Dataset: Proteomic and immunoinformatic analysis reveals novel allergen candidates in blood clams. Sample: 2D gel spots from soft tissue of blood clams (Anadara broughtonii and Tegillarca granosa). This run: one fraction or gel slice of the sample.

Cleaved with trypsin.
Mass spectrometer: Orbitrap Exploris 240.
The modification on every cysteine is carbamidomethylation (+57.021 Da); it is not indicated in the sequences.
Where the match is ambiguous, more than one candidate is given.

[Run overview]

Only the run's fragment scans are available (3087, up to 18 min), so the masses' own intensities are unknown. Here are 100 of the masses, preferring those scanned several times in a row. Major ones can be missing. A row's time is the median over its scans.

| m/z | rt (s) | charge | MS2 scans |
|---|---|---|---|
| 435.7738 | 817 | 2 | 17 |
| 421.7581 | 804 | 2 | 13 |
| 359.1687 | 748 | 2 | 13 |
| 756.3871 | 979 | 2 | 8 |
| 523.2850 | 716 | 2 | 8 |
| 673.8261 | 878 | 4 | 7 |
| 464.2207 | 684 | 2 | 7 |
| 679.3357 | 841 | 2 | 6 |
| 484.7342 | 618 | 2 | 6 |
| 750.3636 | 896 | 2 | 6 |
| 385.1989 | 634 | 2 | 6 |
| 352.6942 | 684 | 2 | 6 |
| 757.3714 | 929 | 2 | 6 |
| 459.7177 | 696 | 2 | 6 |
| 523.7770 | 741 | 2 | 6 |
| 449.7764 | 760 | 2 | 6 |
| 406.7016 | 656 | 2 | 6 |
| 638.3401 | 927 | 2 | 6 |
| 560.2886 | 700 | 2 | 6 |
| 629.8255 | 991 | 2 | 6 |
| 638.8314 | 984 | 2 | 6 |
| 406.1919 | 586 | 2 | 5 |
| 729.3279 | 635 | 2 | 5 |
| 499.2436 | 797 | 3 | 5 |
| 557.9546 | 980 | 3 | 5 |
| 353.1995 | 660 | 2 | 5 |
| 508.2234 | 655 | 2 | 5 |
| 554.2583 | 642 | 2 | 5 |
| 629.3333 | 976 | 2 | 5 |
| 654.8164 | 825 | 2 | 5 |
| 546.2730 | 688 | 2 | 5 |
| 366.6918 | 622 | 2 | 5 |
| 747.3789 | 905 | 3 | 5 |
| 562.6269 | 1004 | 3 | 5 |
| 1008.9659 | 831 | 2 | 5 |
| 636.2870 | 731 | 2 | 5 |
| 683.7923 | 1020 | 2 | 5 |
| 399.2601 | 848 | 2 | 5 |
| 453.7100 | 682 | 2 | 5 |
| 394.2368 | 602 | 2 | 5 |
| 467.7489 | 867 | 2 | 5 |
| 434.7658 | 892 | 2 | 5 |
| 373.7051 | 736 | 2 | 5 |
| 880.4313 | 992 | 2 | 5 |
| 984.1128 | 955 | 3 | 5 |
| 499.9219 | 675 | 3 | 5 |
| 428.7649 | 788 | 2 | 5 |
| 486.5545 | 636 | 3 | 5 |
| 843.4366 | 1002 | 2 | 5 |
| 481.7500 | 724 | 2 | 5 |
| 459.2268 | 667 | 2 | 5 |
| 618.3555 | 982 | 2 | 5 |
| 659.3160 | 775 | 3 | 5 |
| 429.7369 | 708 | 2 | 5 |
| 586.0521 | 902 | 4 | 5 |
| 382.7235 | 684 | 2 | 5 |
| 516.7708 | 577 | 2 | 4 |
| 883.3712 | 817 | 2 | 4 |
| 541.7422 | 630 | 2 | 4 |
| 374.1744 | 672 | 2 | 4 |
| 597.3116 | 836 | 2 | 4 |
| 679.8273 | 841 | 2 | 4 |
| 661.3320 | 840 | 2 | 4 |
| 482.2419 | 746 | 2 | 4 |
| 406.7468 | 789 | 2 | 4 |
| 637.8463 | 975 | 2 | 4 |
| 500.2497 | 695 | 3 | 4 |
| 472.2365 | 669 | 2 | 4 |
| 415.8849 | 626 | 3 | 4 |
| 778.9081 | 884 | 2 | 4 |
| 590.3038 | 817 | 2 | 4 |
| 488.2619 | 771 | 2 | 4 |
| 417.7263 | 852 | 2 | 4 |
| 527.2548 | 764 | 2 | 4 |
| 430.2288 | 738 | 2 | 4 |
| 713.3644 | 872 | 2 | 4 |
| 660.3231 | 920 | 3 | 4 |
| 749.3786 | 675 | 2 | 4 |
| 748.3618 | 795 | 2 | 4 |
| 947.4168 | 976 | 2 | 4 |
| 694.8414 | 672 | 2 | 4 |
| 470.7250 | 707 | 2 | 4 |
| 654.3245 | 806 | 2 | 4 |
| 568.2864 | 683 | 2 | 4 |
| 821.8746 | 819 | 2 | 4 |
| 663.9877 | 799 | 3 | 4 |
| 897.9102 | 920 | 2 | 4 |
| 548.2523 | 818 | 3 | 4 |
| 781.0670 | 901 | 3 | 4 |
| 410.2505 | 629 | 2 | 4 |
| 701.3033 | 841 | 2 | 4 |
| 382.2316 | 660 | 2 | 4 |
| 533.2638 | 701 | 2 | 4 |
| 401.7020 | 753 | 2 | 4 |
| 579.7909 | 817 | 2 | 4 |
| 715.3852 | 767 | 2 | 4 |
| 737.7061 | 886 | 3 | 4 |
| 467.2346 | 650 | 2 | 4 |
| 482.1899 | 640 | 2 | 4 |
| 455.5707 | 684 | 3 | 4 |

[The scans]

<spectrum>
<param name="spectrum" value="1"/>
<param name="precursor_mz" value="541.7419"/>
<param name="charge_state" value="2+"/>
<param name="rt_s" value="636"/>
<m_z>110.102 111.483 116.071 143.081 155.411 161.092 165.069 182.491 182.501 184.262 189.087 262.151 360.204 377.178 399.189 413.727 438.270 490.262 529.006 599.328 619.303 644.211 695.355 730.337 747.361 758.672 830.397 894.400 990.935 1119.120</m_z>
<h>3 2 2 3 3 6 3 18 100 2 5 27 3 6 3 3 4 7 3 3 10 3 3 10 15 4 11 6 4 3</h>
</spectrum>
ID: STM(ox)QELN(deam)SR
Match probability: 99%
Marked peaks: 262.151 [y2 +SR], 377.178 [y3 +N(deam)], 490.262 [y4 +L], 619.303 [y5 +E], 747.361 [y6 +Q], 894.400 [y7 +M(ox)], 189.087 [b2 +ST], 730.337 [y6-NH3], 830.397 [y7-CH4SO], 161.092 [a2]

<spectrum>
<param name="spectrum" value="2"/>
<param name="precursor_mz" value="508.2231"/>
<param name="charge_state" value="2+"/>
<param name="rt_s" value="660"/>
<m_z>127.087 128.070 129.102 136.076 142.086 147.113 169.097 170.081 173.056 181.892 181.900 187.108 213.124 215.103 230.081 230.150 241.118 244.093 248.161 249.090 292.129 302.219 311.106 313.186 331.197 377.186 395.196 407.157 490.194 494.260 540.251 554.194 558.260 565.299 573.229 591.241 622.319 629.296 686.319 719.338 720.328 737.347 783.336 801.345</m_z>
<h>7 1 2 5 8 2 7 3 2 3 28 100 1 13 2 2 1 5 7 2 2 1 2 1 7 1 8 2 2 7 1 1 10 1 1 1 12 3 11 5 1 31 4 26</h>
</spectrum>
ID: DVDGAYM(ox)TK
Match probability: 99%
Marked peaks: 147.113 [y1 +K], 248.161 [y2 +T], 395.196 [y3 +M(ox)], 558.260 [y4 +Y], 629.296 [y5 +A], 686.319 [y6 +G], 801.345 [y7 +D], 215.103 [b2 +DV], 129.102 [y1-H2O], 230.150 [y2-H2O], 331.197 [y3-CH4SO], 377.186 [y3-H2O], 494.260 [y4-CH4SO], 540.251 [y4-H2O], 565.299 [y5-CH4SO], 622.319 [y6-CH4SO], 737.347 [y7-CH4SO], 783.336 [y7-H2O], 187.108 [a2], 173.056 [internal DG], 244.093 [internal DGA], 249.090 [internal M(ox)T], 292.129 [internal GAY], 311.106 [internal YM(ox)], 407.157 [internal DGAY], 136.076 [immonium Y]

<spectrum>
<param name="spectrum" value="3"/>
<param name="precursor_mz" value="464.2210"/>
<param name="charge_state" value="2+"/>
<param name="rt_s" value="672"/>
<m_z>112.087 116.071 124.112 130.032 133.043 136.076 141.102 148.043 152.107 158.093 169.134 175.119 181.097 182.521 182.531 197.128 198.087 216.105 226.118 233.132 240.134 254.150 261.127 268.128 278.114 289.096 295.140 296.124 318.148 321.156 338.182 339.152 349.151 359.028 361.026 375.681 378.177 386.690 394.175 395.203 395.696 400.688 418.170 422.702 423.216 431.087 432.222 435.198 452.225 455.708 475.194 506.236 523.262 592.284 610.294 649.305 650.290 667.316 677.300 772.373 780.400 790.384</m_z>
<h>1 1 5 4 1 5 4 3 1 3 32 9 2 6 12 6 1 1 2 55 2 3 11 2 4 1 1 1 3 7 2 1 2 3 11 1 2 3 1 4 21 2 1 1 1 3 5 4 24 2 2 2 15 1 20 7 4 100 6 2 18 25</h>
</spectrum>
ID: M(ox)ISQNYR
Match probability: 99%
Marked peaks: 175.119 [y1 +R], 338.182 [y2 +Y], 452.225 [y3 +N], 667.316 [y5 +SQ], 780.400 [y6 +I], 261.127 [b2 +M(ox)I], 158.093 [y1-NH3], 321.156 [y2-NH3], 435.198 [y3-NH3], 649.305 [y5-H2O], 650.290 [y5-NH3], 197.128 [b2-CH4SO], 233.132 [a2], 432.222 [prec-CH4SO++], 455.708 [prec-NH3++], 278.114 [internal NY], 112.087 [immonium R-NH3], 136.076 [immonium Y]

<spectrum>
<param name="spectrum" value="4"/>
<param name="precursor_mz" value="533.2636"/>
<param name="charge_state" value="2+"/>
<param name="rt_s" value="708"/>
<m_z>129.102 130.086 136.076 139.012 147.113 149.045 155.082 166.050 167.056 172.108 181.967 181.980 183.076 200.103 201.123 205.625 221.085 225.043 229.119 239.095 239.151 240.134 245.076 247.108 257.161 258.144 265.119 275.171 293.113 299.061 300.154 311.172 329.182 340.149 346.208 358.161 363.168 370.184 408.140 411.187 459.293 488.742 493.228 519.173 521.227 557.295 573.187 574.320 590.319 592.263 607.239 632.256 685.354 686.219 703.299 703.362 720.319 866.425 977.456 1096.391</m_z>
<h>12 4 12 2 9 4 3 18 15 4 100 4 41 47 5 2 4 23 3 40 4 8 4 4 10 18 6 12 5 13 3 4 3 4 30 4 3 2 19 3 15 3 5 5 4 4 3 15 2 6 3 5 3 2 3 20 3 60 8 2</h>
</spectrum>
ID: AQYEDIAQK
Match probability: 99%
Marked peaks: 147.113 [y1 +K], 275.171 [y2 +Q], 346.208 [y3 +A], 459.293 [y4 +I], 574.320 [y5 +D], 703.362 [y6 +E], 866.425 [y7 +Y], 200.103 [b2 +AQ], 363.168 [b3 +Y], 607.239 [b5 +ED], 720.319 [b6 +I], 129.102 [y1-H2O], 130.086 [y1-NH3], 257.161 [y2-H2O], 258.144 [y2-NH3], 329.182 [y3-NH3], 557.295 [y5-NH3], 685.354 [y6-H2O], 977.456 [y8-NH3], 488.742 [y8-H2O++], 183.076 [b2-NH3], 703.299 [b6-NH3], 172.108 [a2], 201.123 [internal DI-CO], 229.119 [internal DI], 245.076 [internal ED], 265.119 [internal YE-CO], 293.113 [internal YE], 300.154 [internal DIA], 340.149 [internal EDI-H2O], 358.161 [internal EDI], 408.140 [internal YED], 521.227 [internal YEDI], 136.076 [immonium Y]

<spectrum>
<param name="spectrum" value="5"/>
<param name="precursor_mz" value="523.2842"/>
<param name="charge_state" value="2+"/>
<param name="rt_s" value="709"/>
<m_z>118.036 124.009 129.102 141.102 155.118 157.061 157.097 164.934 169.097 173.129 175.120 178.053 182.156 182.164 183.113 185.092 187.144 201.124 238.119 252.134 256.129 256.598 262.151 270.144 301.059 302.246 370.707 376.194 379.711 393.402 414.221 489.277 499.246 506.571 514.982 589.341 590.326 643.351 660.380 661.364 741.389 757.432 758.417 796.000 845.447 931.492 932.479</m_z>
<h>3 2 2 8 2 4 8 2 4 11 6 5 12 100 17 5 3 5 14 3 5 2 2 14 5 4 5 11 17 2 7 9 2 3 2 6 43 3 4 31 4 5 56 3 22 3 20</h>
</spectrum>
ID: LSSPATLNSR
Match probability: 99%
Marked peaks: 175.120 [y1 +R], 262.151 [y2 +S], 376.194 [y3 +N], 489.277 [y4 +L], 590.326 [y5 +T], 661.364 [y6 +A], 758.417 [y7 +P], 379.711 [y7++], 845.447 [y8 +S], 932.479 [y9 +S], 201.124 [b2 +LS], 643.351 [y6-H2O], 741.389 [y7-NH3], 370.707 [y7-H2O++], 414.221 [y8-H2O++], 183.113 [b2-H2O], 270.144 [b3-H2O], 173.129 [a2], 141.102 [internal PA-CO], 157.097 [internal SP-CO], 169.097 [internal PA], 185.092 [internal SP], 238.119 [internal SPA-H2O], 256.129 [internal SPA]

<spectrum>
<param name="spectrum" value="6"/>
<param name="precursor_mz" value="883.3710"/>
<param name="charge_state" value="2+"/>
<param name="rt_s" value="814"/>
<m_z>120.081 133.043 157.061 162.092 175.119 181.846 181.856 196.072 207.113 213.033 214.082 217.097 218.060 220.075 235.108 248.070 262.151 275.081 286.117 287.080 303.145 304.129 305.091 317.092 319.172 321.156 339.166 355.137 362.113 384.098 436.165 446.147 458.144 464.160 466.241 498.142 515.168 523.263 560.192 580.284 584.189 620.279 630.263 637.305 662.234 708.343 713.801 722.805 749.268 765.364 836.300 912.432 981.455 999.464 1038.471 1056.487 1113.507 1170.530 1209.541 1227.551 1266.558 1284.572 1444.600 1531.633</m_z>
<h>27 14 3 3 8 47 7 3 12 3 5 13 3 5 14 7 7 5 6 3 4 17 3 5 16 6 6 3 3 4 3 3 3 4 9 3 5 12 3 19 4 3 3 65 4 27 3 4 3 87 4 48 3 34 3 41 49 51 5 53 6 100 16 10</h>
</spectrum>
ID: FSSCGGGGGSFGAGGGFGSR
Match probability: 99%
Marked peaks: 175.119 [y1 +R], 262.151 [y2 +S], 319.172 [y3 +G], 466.241 [y4 +F], 523.263 [y5 +G], 580.284 [y6 +G], 637.305 [y7 +G], 708.343 [y8 +A], 765.364 [y9 +G], 912.432 [y10 +F], 999.464 [y11 +S], 1056.487 [y12 +G], 1113.507 [y13 +G], 1170.530 [y14 +G], 1227.551 [y15 +G], 1284.572 [y16 +G], 1444.600 [y17 +C], 722.805 [y17++], 1531.633 [y18 +S], 235.108 [b2 +FS], 620.279 [y7-NH3], 981.455 [y11-H2O], 1038.471 [y12-H2O], 1209.541 [y15-H2O], 1266.558 [y16-H2O], 713.801 [y17-H2O++], 217.097 [b2-H2O], 304.129 [b3-H2O], 464.160 [b4-H2O], 749.268 [b9-H2O], 836.300 [b10-H2O], 207.113 [a2], 218.060 [internal CG], 220.075 [internal SC-CO], 248.070 [internal SC], 275.081 [internal CGG], 287.080 [internal SCG-H2O], 305.091 [internal SCG], 362.113 [internal SCGG], 120.081 [immonium F], 133.043 [immonium C(cam)]

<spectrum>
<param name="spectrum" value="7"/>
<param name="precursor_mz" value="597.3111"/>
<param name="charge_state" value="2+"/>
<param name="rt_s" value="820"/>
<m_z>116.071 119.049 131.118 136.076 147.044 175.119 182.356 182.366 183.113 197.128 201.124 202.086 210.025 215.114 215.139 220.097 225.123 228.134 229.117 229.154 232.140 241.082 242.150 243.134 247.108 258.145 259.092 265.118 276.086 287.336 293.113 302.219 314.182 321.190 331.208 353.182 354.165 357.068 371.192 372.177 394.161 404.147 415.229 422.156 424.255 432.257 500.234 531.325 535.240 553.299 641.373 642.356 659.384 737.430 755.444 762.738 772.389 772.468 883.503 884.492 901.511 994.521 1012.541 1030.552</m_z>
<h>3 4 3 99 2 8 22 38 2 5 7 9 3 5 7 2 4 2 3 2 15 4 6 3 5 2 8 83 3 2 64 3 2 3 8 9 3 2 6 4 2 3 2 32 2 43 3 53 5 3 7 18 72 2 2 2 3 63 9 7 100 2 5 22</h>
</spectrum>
ID: YEELQVTVGR
Match probability: 99%
Marked peaks: 175.119 [y1 +R], 232.140 [y2 +G], 331.208 [y3 +V], 432.257 [y4 +T], 531.325 [y5 +V], 659.384 [y6 +Q], 772.468 [y7 +L], 901.511 [y8 +E], 1030.552 [y9 +E], 293.113 [b2 +YE], 422.156 [b3 +E], 535.240 [b4 +L], 215.114 [y2-NH3], 314.182 [y3-NH3], 415.229 [y4-NH3], 641.373 [y6-H2O], 642.356 [y6-NH3], 321.190 [y6-H2O++], 755.444 [y7-NH3], 883.503 [y8-H2O], 884.492 [y8-NH3], 1012.541 [y9-H2O], 404.147 [b3-H2O], 265.118 [a2], 394.161 [a3], 183.113 [internal VT-H2O], 201.124 [internal VT], 215.139 [internal EL-CO], 225.123 [internal EL-H2O], 228.134 [internal QV], 241.082 [internal EE-H2O], 242.150 [internal LQ], 243.134 [internal EL], 258.145 [internal TVG], 259.092 [internal EE], 353.182 [internal ELQ-H2O], 354.165 [internal EEL-H2O], 371.192 [internal ELQ], 372.177 [internal EEL], 500.234 [internal EELQ], 136.076 [immonium Y]

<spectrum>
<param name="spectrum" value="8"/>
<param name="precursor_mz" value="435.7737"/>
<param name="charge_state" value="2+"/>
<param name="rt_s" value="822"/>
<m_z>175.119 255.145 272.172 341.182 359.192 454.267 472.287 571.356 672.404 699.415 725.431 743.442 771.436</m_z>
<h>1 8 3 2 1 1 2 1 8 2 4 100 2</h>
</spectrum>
ID: (me2)-VATVSLPR
Match probability: 90%
Marked peaks: 175.119 [y1 +R], 272.172 [y2 +P], 472.287 [y4 +SL], 571.356 [y5 +V], 672.404 [y6 +T], 743.442 [y7 +A], 255.145 [y2-NH3], 725.431 [y7-H2O], 359.192 [internal ATVS]

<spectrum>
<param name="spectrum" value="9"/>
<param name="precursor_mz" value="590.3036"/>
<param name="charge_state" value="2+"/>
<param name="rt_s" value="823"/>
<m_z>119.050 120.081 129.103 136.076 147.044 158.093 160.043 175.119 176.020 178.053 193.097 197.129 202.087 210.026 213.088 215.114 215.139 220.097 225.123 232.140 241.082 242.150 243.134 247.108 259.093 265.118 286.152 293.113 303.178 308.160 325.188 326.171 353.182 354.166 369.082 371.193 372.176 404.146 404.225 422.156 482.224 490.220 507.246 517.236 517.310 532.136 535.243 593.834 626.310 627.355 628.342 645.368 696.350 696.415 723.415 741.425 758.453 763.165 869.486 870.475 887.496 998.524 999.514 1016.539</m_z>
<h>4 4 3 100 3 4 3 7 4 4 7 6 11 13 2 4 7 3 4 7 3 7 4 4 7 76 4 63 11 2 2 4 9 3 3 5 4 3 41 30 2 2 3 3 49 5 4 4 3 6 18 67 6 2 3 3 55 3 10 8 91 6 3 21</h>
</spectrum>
ID: YEELQITAGR
Match probability: 99%
Marked peaks: 175.119 [y1 +R], 232.140 [y2 +G], 303.178 [y3 +A], 404.225 [y4 +T], 517.310 [y5 +I], 645.368 [y6 +Q], 758.453 [y7 +L], 887.496 [y8 +E], 1016.539 [y9 +E], 293.113 [b2 +YE], 422.156 [b3 +E], 535.243 [b4 +L], 158.093 [y1-NH3], 215.114 [y2-NH3], 286.152 [y3-NH3], 627.355 [y6-H2O], 628.342 [y6-NH3], 741.425 [y7-NH3], 869.486 [y8-H2O], 870.475 [y8-NH3], 998.524 [y9-H2O], 999.514 [y9-NH3], 404.146 [b3-H2O], 265.118 [a2], 507.246 [a4], 197.129 [internal IT-H2O], 215.139 [internal IT], 225.123 [internal EL-H2O], 241.082 [internal EE-H2O], 242.150 [internal LQ], 243.134 [internal EL], 259.093 [internal EE], 353.182 [internal ELQ-H2O], 354.166 [internal EEL-H2O], 371.193 [internal ELQ], 372.176 [internal EEL], 136.076 [immonium Y]

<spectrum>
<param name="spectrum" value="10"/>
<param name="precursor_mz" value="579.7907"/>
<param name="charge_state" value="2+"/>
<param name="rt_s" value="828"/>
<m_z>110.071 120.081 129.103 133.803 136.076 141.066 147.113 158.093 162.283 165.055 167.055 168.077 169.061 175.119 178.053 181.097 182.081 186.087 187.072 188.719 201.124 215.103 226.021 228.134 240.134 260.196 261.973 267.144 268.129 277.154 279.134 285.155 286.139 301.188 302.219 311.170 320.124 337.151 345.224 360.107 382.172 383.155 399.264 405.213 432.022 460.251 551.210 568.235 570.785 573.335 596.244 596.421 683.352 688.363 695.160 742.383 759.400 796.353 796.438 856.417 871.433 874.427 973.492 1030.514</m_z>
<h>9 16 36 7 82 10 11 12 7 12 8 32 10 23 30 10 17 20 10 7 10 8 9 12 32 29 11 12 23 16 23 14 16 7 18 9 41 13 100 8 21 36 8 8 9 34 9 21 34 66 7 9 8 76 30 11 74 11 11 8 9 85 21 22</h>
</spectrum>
ID: QGVDADIN(deam)GLR
Match probability: 99%
Marked peaks: 175.119 [y1 +R], 345.224 [y3 +GL], 460.251 [y4 +N(deam)], 573.335 [y5 +I], 688.363 [y6 +D], 759.400 [y7 +A], 874.427 [y8 +D], 973.492 [y9 +V], 1030.514 [y10 +G], 186.087 [b2 +QG], 285.155 [b3 +V], 856.417 [y8-H2O], 168.077 [b2-H2O], 169.061 [b2-NH3], 267.144 [b3-H2O], 268.129 [b3-NH3], 382.172 [b4-H2O], 383.155 [b4-NH3], 568.235 [b6-H2O], 796.353 [b8-H2O], 158.093 [a2], 570.785 [prec-H2O++], 187.072 [internal DA], 215.103 [internal VD], 286.139 [internal VDA]

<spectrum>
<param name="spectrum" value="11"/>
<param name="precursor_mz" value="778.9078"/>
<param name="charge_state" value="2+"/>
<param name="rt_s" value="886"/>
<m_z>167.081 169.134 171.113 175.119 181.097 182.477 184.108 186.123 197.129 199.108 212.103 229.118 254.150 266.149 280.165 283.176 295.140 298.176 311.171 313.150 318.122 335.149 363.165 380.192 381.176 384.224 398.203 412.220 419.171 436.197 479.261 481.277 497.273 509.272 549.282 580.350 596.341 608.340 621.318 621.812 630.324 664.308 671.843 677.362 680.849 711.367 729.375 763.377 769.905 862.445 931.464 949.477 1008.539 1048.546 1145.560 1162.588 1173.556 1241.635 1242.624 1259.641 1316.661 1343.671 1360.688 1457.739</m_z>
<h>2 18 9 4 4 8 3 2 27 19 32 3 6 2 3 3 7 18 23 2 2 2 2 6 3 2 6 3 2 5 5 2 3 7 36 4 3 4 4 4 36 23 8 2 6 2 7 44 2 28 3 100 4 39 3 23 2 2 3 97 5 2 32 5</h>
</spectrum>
ID: VPTPNVSVVDLTCR
Match probability: 99%
Marked peaks: 175.119 [y1 +R], 335.149 [y2 +C], 436.197 [y3 +T], 549.282 [y4 +L], 664.308 [y5 +D], 763.377 [y6 +V], 862.445 [y7 +V], 949.477 [y8 +S], 1048.546 [y9 +V], 1162.588 [y10 +N], 1259.641 [y11 +P], 630.324 [y11++], 1360.688 [y12 +T], 680.849 [y12++], 1457.739 [y13 +P], 729.375 [y13++], 197.129 [b2 +VP], 298.176 [b3 +T], 509.272 [b5 +PN], 608.340 [b6 +V], 1008.539 [b10], 318.122 [y2-NH3], 419.171 [y3-NH3], 931.464 [y8-H2O], 1145.560 [y10-NH3], 1241.635 [y11-H2O], 1242.624 [y11-NH3], 621.318 [y11-H2O++], 621.812 [y11-NH3++], 1343.671 [y12-NH3], 671.843 [y12-H2O++], 280.165 [b3-H2O], 677.362 [b7-H2O], 169.134 [a2], 481.277 [a5], 769.905 [prec-H2O++], 171.113 [internal PT-CO], 181.097 [internal PT-H2O], 184.108 [internal PN-CO], 199.108 [internal PT], 212.103 [internal PN], 229.118 [internal DL], 295.140 [internal TPN-H2O], 311.171 [internal PNV], 313.150 [internal TPN], 398.203 [internal PNVS], 412.220 [internal TPNV], 497.273 [internal PNVSV], 596.341 [internal PNVSVV]

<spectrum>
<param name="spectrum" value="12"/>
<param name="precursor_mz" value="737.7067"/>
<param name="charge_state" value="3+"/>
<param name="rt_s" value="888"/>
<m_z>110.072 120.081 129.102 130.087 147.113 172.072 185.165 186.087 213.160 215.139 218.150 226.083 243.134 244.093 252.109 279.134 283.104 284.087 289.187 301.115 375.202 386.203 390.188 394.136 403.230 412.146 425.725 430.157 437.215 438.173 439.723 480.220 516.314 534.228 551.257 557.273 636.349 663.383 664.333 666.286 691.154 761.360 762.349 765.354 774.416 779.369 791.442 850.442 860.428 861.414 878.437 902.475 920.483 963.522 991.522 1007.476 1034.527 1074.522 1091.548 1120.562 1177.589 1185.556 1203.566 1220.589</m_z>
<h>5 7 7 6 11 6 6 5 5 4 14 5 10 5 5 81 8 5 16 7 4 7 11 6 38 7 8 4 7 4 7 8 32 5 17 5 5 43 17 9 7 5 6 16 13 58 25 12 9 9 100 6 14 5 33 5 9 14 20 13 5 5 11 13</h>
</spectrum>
ID: LGEHNIDVLEGNEQFINAAK
Match probability: 99%
Marked peaks: 147.113 [y1 +K], 218.150 [y2 +A], 289.187 [y3 +A], 403.230 [y4 +N], 516.314 [y5 +I], 663.383 [y6 +F], 791.442 [y7 +Q], 920.483 [y8 +E], 1034.527 [y9 +N], 1091.548 [y10 +G], 1220.589 [y11 +E], 437.215 [b4], 551.257 [b5 +N], 779.369 [b7 +ID], 390.188 [b7++], 878.437 [b8 +V], 439.723 [b8++], 991.522 [b9 +L], 1120.562 [b10 +E], 1177.589 [b11 +G], 129.102 [y1-H2O], 130.087 [y1-NH3], 386.203 [y4-NH3], 774.416 [y7-NH3], 902.475 [y8-H2O], 1074.522 [y10-NH3], 1203.566 [y11-NH3], 534.228 [b5-NH3], 761.360 [b7-H2O], 762.349 [b7-NH3], 860.428 [b8-H2O], 861.414 [b8-NH3], 850.442 [a8], 963.522 [a9], 172.072 [internal GN], 185.165 [internal VL-CO], 186.087 [internal NA], 213.160 [internal VL], 215.139 [internal LE-CO], 226.083 [internal NE-H2O], 243.134 [internal LE], 244.093 [internal NE], 252.109 [internal HN], 283.104 [internal EGN-H2O], 301.115 [internal EGN], 375.202 [internal FIN], 430.157 [internal EGNE], 438.173 [internal GEHN], 480.220 [internal HNID], 110.072 [immonium H], 120.081 [immonium F]

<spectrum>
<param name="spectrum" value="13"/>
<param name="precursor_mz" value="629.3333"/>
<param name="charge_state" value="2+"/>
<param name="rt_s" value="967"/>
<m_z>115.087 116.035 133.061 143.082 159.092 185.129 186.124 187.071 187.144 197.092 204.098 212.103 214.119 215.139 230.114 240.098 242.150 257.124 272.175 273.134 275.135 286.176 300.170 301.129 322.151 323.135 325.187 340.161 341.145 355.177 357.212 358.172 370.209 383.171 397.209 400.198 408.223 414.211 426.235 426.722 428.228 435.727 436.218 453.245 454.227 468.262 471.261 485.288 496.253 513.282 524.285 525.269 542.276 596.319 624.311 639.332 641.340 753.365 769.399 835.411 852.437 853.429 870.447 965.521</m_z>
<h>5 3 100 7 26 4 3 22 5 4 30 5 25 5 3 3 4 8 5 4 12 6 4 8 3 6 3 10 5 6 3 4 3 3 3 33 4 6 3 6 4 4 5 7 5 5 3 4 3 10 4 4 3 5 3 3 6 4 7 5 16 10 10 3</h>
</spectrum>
ID: VNWIQQTIAAN
Match probability: 99%
Marked peaks: 133.061 [y1 +N], 204.098 [y2 +A], 275.135 [y3 +A], 214.119 [b2 +VN], 400.198 [b3 +W], 513.282 [b4 +I], 641.340 [b5 +Q], 769.399 [b6 +Q], 870.447 [b7 +T], 116.035 [y1-NH3], 187.071 [y2-NH3], 257.124 [y3-H2O], 370.209 [y4-H2O], 471.261 [y5-H2O], 197.092 [b2-NH3], 383.171 [b3-NH3], 496.253 [b4-NH3], 624.311 [b5-NH3], 852.437 [b7-H2O], 965.521 [b8-H2O], 186.124 [a2], 485.288 [a4], 115.087 [internal AA-CO], 143.082 [internal AA], 185.129 [internal IA], 187.144 [internal TI-CO], 212.103 [internal QT-H2O], 215.139 [internal TI], 230.114 [internal QT], 242.150 [internal IQ], 272.175 [internal WI-CO], 273.134 [internal NW-CO], 286.176 [internal TIA], 300.170 [internal WI], 301.129 [internal NW], 340.161 [internal QQT-H2O], 357.212 [internal TIAA], 358.172 [internal QQT], 414.211 [internal NWI], 428.228 [internal WIQ], 542.276 [internal NWIQ], 159.092 [immonium W]

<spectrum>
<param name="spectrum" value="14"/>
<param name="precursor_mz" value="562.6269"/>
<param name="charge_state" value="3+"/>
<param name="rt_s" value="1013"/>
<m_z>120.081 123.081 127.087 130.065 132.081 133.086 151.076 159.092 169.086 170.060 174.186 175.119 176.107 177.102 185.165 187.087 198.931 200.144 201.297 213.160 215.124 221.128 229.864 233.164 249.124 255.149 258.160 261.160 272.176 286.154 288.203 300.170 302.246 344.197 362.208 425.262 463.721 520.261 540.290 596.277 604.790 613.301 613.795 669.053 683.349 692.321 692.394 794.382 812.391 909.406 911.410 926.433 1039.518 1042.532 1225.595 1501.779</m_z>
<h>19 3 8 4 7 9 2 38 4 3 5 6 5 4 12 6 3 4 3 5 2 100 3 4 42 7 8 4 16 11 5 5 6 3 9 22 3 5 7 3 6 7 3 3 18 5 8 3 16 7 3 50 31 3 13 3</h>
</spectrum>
ID: TFLVWINEE(me)DHLR
Match probability: 90%
Marked peaks: 175.119 [y1 +R], 288.203 [y2 +L], 425.262 [y3 +H], 540.290 [y4 +D], 683.349 [y5 +E(me)], 812.391 [y6 +E], 926.433 [y7 +N], 463.721 [y7++], 1039.518 [y8 +I], 520.261 [y8++], 1225.595 [y9 +W], 613.301 [y9++], 249.124 [b2 +TF], 362.208 [b3 +L], 794.382 [y6-H2O], 909.406 [y7-NH3], 604.790 [y9-NH3++], 344.197 [b3-H2O], 221.128 [a2], 185.165 [internal LV-CO], 213.160 [internal LV], 233.164 [internal FL-CO], 258.160 [internal VW-CO], 261.160 [internal FL], 272.176 [internal WI-CO], 286.154 [internal VW], 300.170 [internal WI], 120.081 [immonium F], 159.092 [immonium W]

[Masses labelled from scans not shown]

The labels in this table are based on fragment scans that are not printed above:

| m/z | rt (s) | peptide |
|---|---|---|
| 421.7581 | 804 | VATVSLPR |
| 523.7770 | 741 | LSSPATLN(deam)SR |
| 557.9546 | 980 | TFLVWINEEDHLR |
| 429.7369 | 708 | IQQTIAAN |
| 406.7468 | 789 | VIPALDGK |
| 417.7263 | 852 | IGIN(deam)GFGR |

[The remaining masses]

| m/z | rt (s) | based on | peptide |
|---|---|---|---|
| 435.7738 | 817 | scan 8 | (me2)-VATVSLPR |
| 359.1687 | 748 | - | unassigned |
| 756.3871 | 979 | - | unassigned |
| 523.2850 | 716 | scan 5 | LSSPATLNSR |
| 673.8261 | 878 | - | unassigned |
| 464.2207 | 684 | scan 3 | M(ox)ISQNYR |
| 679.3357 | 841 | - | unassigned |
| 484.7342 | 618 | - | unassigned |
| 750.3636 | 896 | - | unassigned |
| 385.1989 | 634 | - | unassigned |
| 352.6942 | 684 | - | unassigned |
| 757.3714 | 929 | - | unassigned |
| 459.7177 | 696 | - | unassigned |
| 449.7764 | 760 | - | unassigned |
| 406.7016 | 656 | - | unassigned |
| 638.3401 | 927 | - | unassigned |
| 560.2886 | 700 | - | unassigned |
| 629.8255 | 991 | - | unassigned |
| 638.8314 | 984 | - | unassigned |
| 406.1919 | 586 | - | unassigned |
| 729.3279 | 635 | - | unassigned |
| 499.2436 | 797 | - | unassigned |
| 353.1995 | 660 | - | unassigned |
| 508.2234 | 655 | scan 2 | DVDGAYM(ox)TK |
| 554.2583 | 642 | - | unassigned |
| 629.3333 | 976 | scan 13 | VNWIQQTIAAN |
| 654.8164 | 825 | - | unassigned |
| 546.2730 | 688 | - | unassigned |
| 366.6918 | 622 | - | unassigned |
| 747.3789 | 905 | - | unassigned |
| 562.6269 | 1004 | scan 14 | TFLVWINEE(me)DHLR |
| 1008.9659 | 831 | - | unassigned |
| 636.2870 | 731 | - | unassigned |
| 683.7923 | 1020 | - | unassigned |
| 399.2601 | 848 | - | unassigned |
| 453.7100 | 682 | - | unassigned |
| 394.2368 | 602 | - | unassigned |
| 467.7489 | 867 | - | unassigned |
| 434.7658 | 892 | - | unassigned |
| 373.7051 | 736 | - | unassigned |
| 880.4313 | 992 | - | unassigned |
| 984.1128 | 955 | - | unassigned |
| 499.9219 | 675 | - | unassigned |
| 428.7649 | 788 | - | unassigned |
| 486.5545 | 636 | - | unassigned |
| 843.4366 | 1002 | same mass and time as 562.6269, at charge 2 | TFLVWINEE(me)DHLR |
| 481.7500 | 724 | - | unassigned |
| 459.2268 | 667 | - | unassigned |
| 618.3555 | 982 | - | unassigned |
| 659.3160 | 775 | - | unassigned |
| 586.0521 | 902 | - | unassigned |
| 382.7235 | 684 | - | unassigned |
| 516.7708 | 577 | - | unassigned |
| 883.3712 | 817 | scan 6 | FSSCGGGGGSFGAGGGFGSR |
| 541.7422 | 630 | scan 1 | STM(ox)QELN(deam)SR |
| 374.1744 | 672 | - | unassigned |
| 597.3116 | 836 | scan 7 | YEELQVTVGR |
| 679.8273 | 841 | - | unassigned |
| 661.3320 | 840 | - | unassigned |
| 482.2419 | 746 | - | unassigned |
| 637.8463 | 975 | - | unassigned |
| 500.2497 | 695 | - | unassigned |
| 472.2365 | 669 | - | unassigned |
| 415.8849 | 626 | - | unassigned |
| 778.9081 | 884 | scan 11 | VPTPNVSVVDLTCR |
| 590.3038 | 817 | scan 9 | YEELQITAGR |
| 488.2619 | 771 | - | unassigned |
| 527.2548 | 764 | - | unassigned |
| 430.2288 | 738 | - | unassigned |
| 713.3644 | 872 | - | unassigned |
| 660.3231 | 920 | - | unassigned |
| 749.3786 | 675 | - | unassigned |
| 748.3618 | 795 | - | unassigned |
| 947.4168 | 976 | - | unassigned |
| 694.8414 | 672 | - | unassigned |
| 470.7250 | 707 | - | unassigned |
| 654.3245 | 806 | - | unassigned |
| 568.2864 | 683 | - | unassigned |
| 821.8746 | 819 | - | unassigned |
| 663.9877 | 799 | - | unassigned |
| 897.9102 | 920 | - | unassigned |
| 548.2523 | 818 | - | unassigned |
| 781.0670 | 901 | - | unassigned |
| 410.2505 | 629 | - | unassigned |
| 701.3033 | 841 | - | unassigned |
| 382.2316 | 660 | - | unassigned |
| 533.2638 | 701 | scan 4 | AQYEDIAQK |
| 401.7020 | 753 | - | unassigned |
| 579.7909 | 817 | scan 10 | QGVDADIN(deam)GLR |
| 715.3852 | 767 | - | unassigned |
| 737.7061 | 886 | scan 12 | LGEHNIDVLEGNEQFINAAK |
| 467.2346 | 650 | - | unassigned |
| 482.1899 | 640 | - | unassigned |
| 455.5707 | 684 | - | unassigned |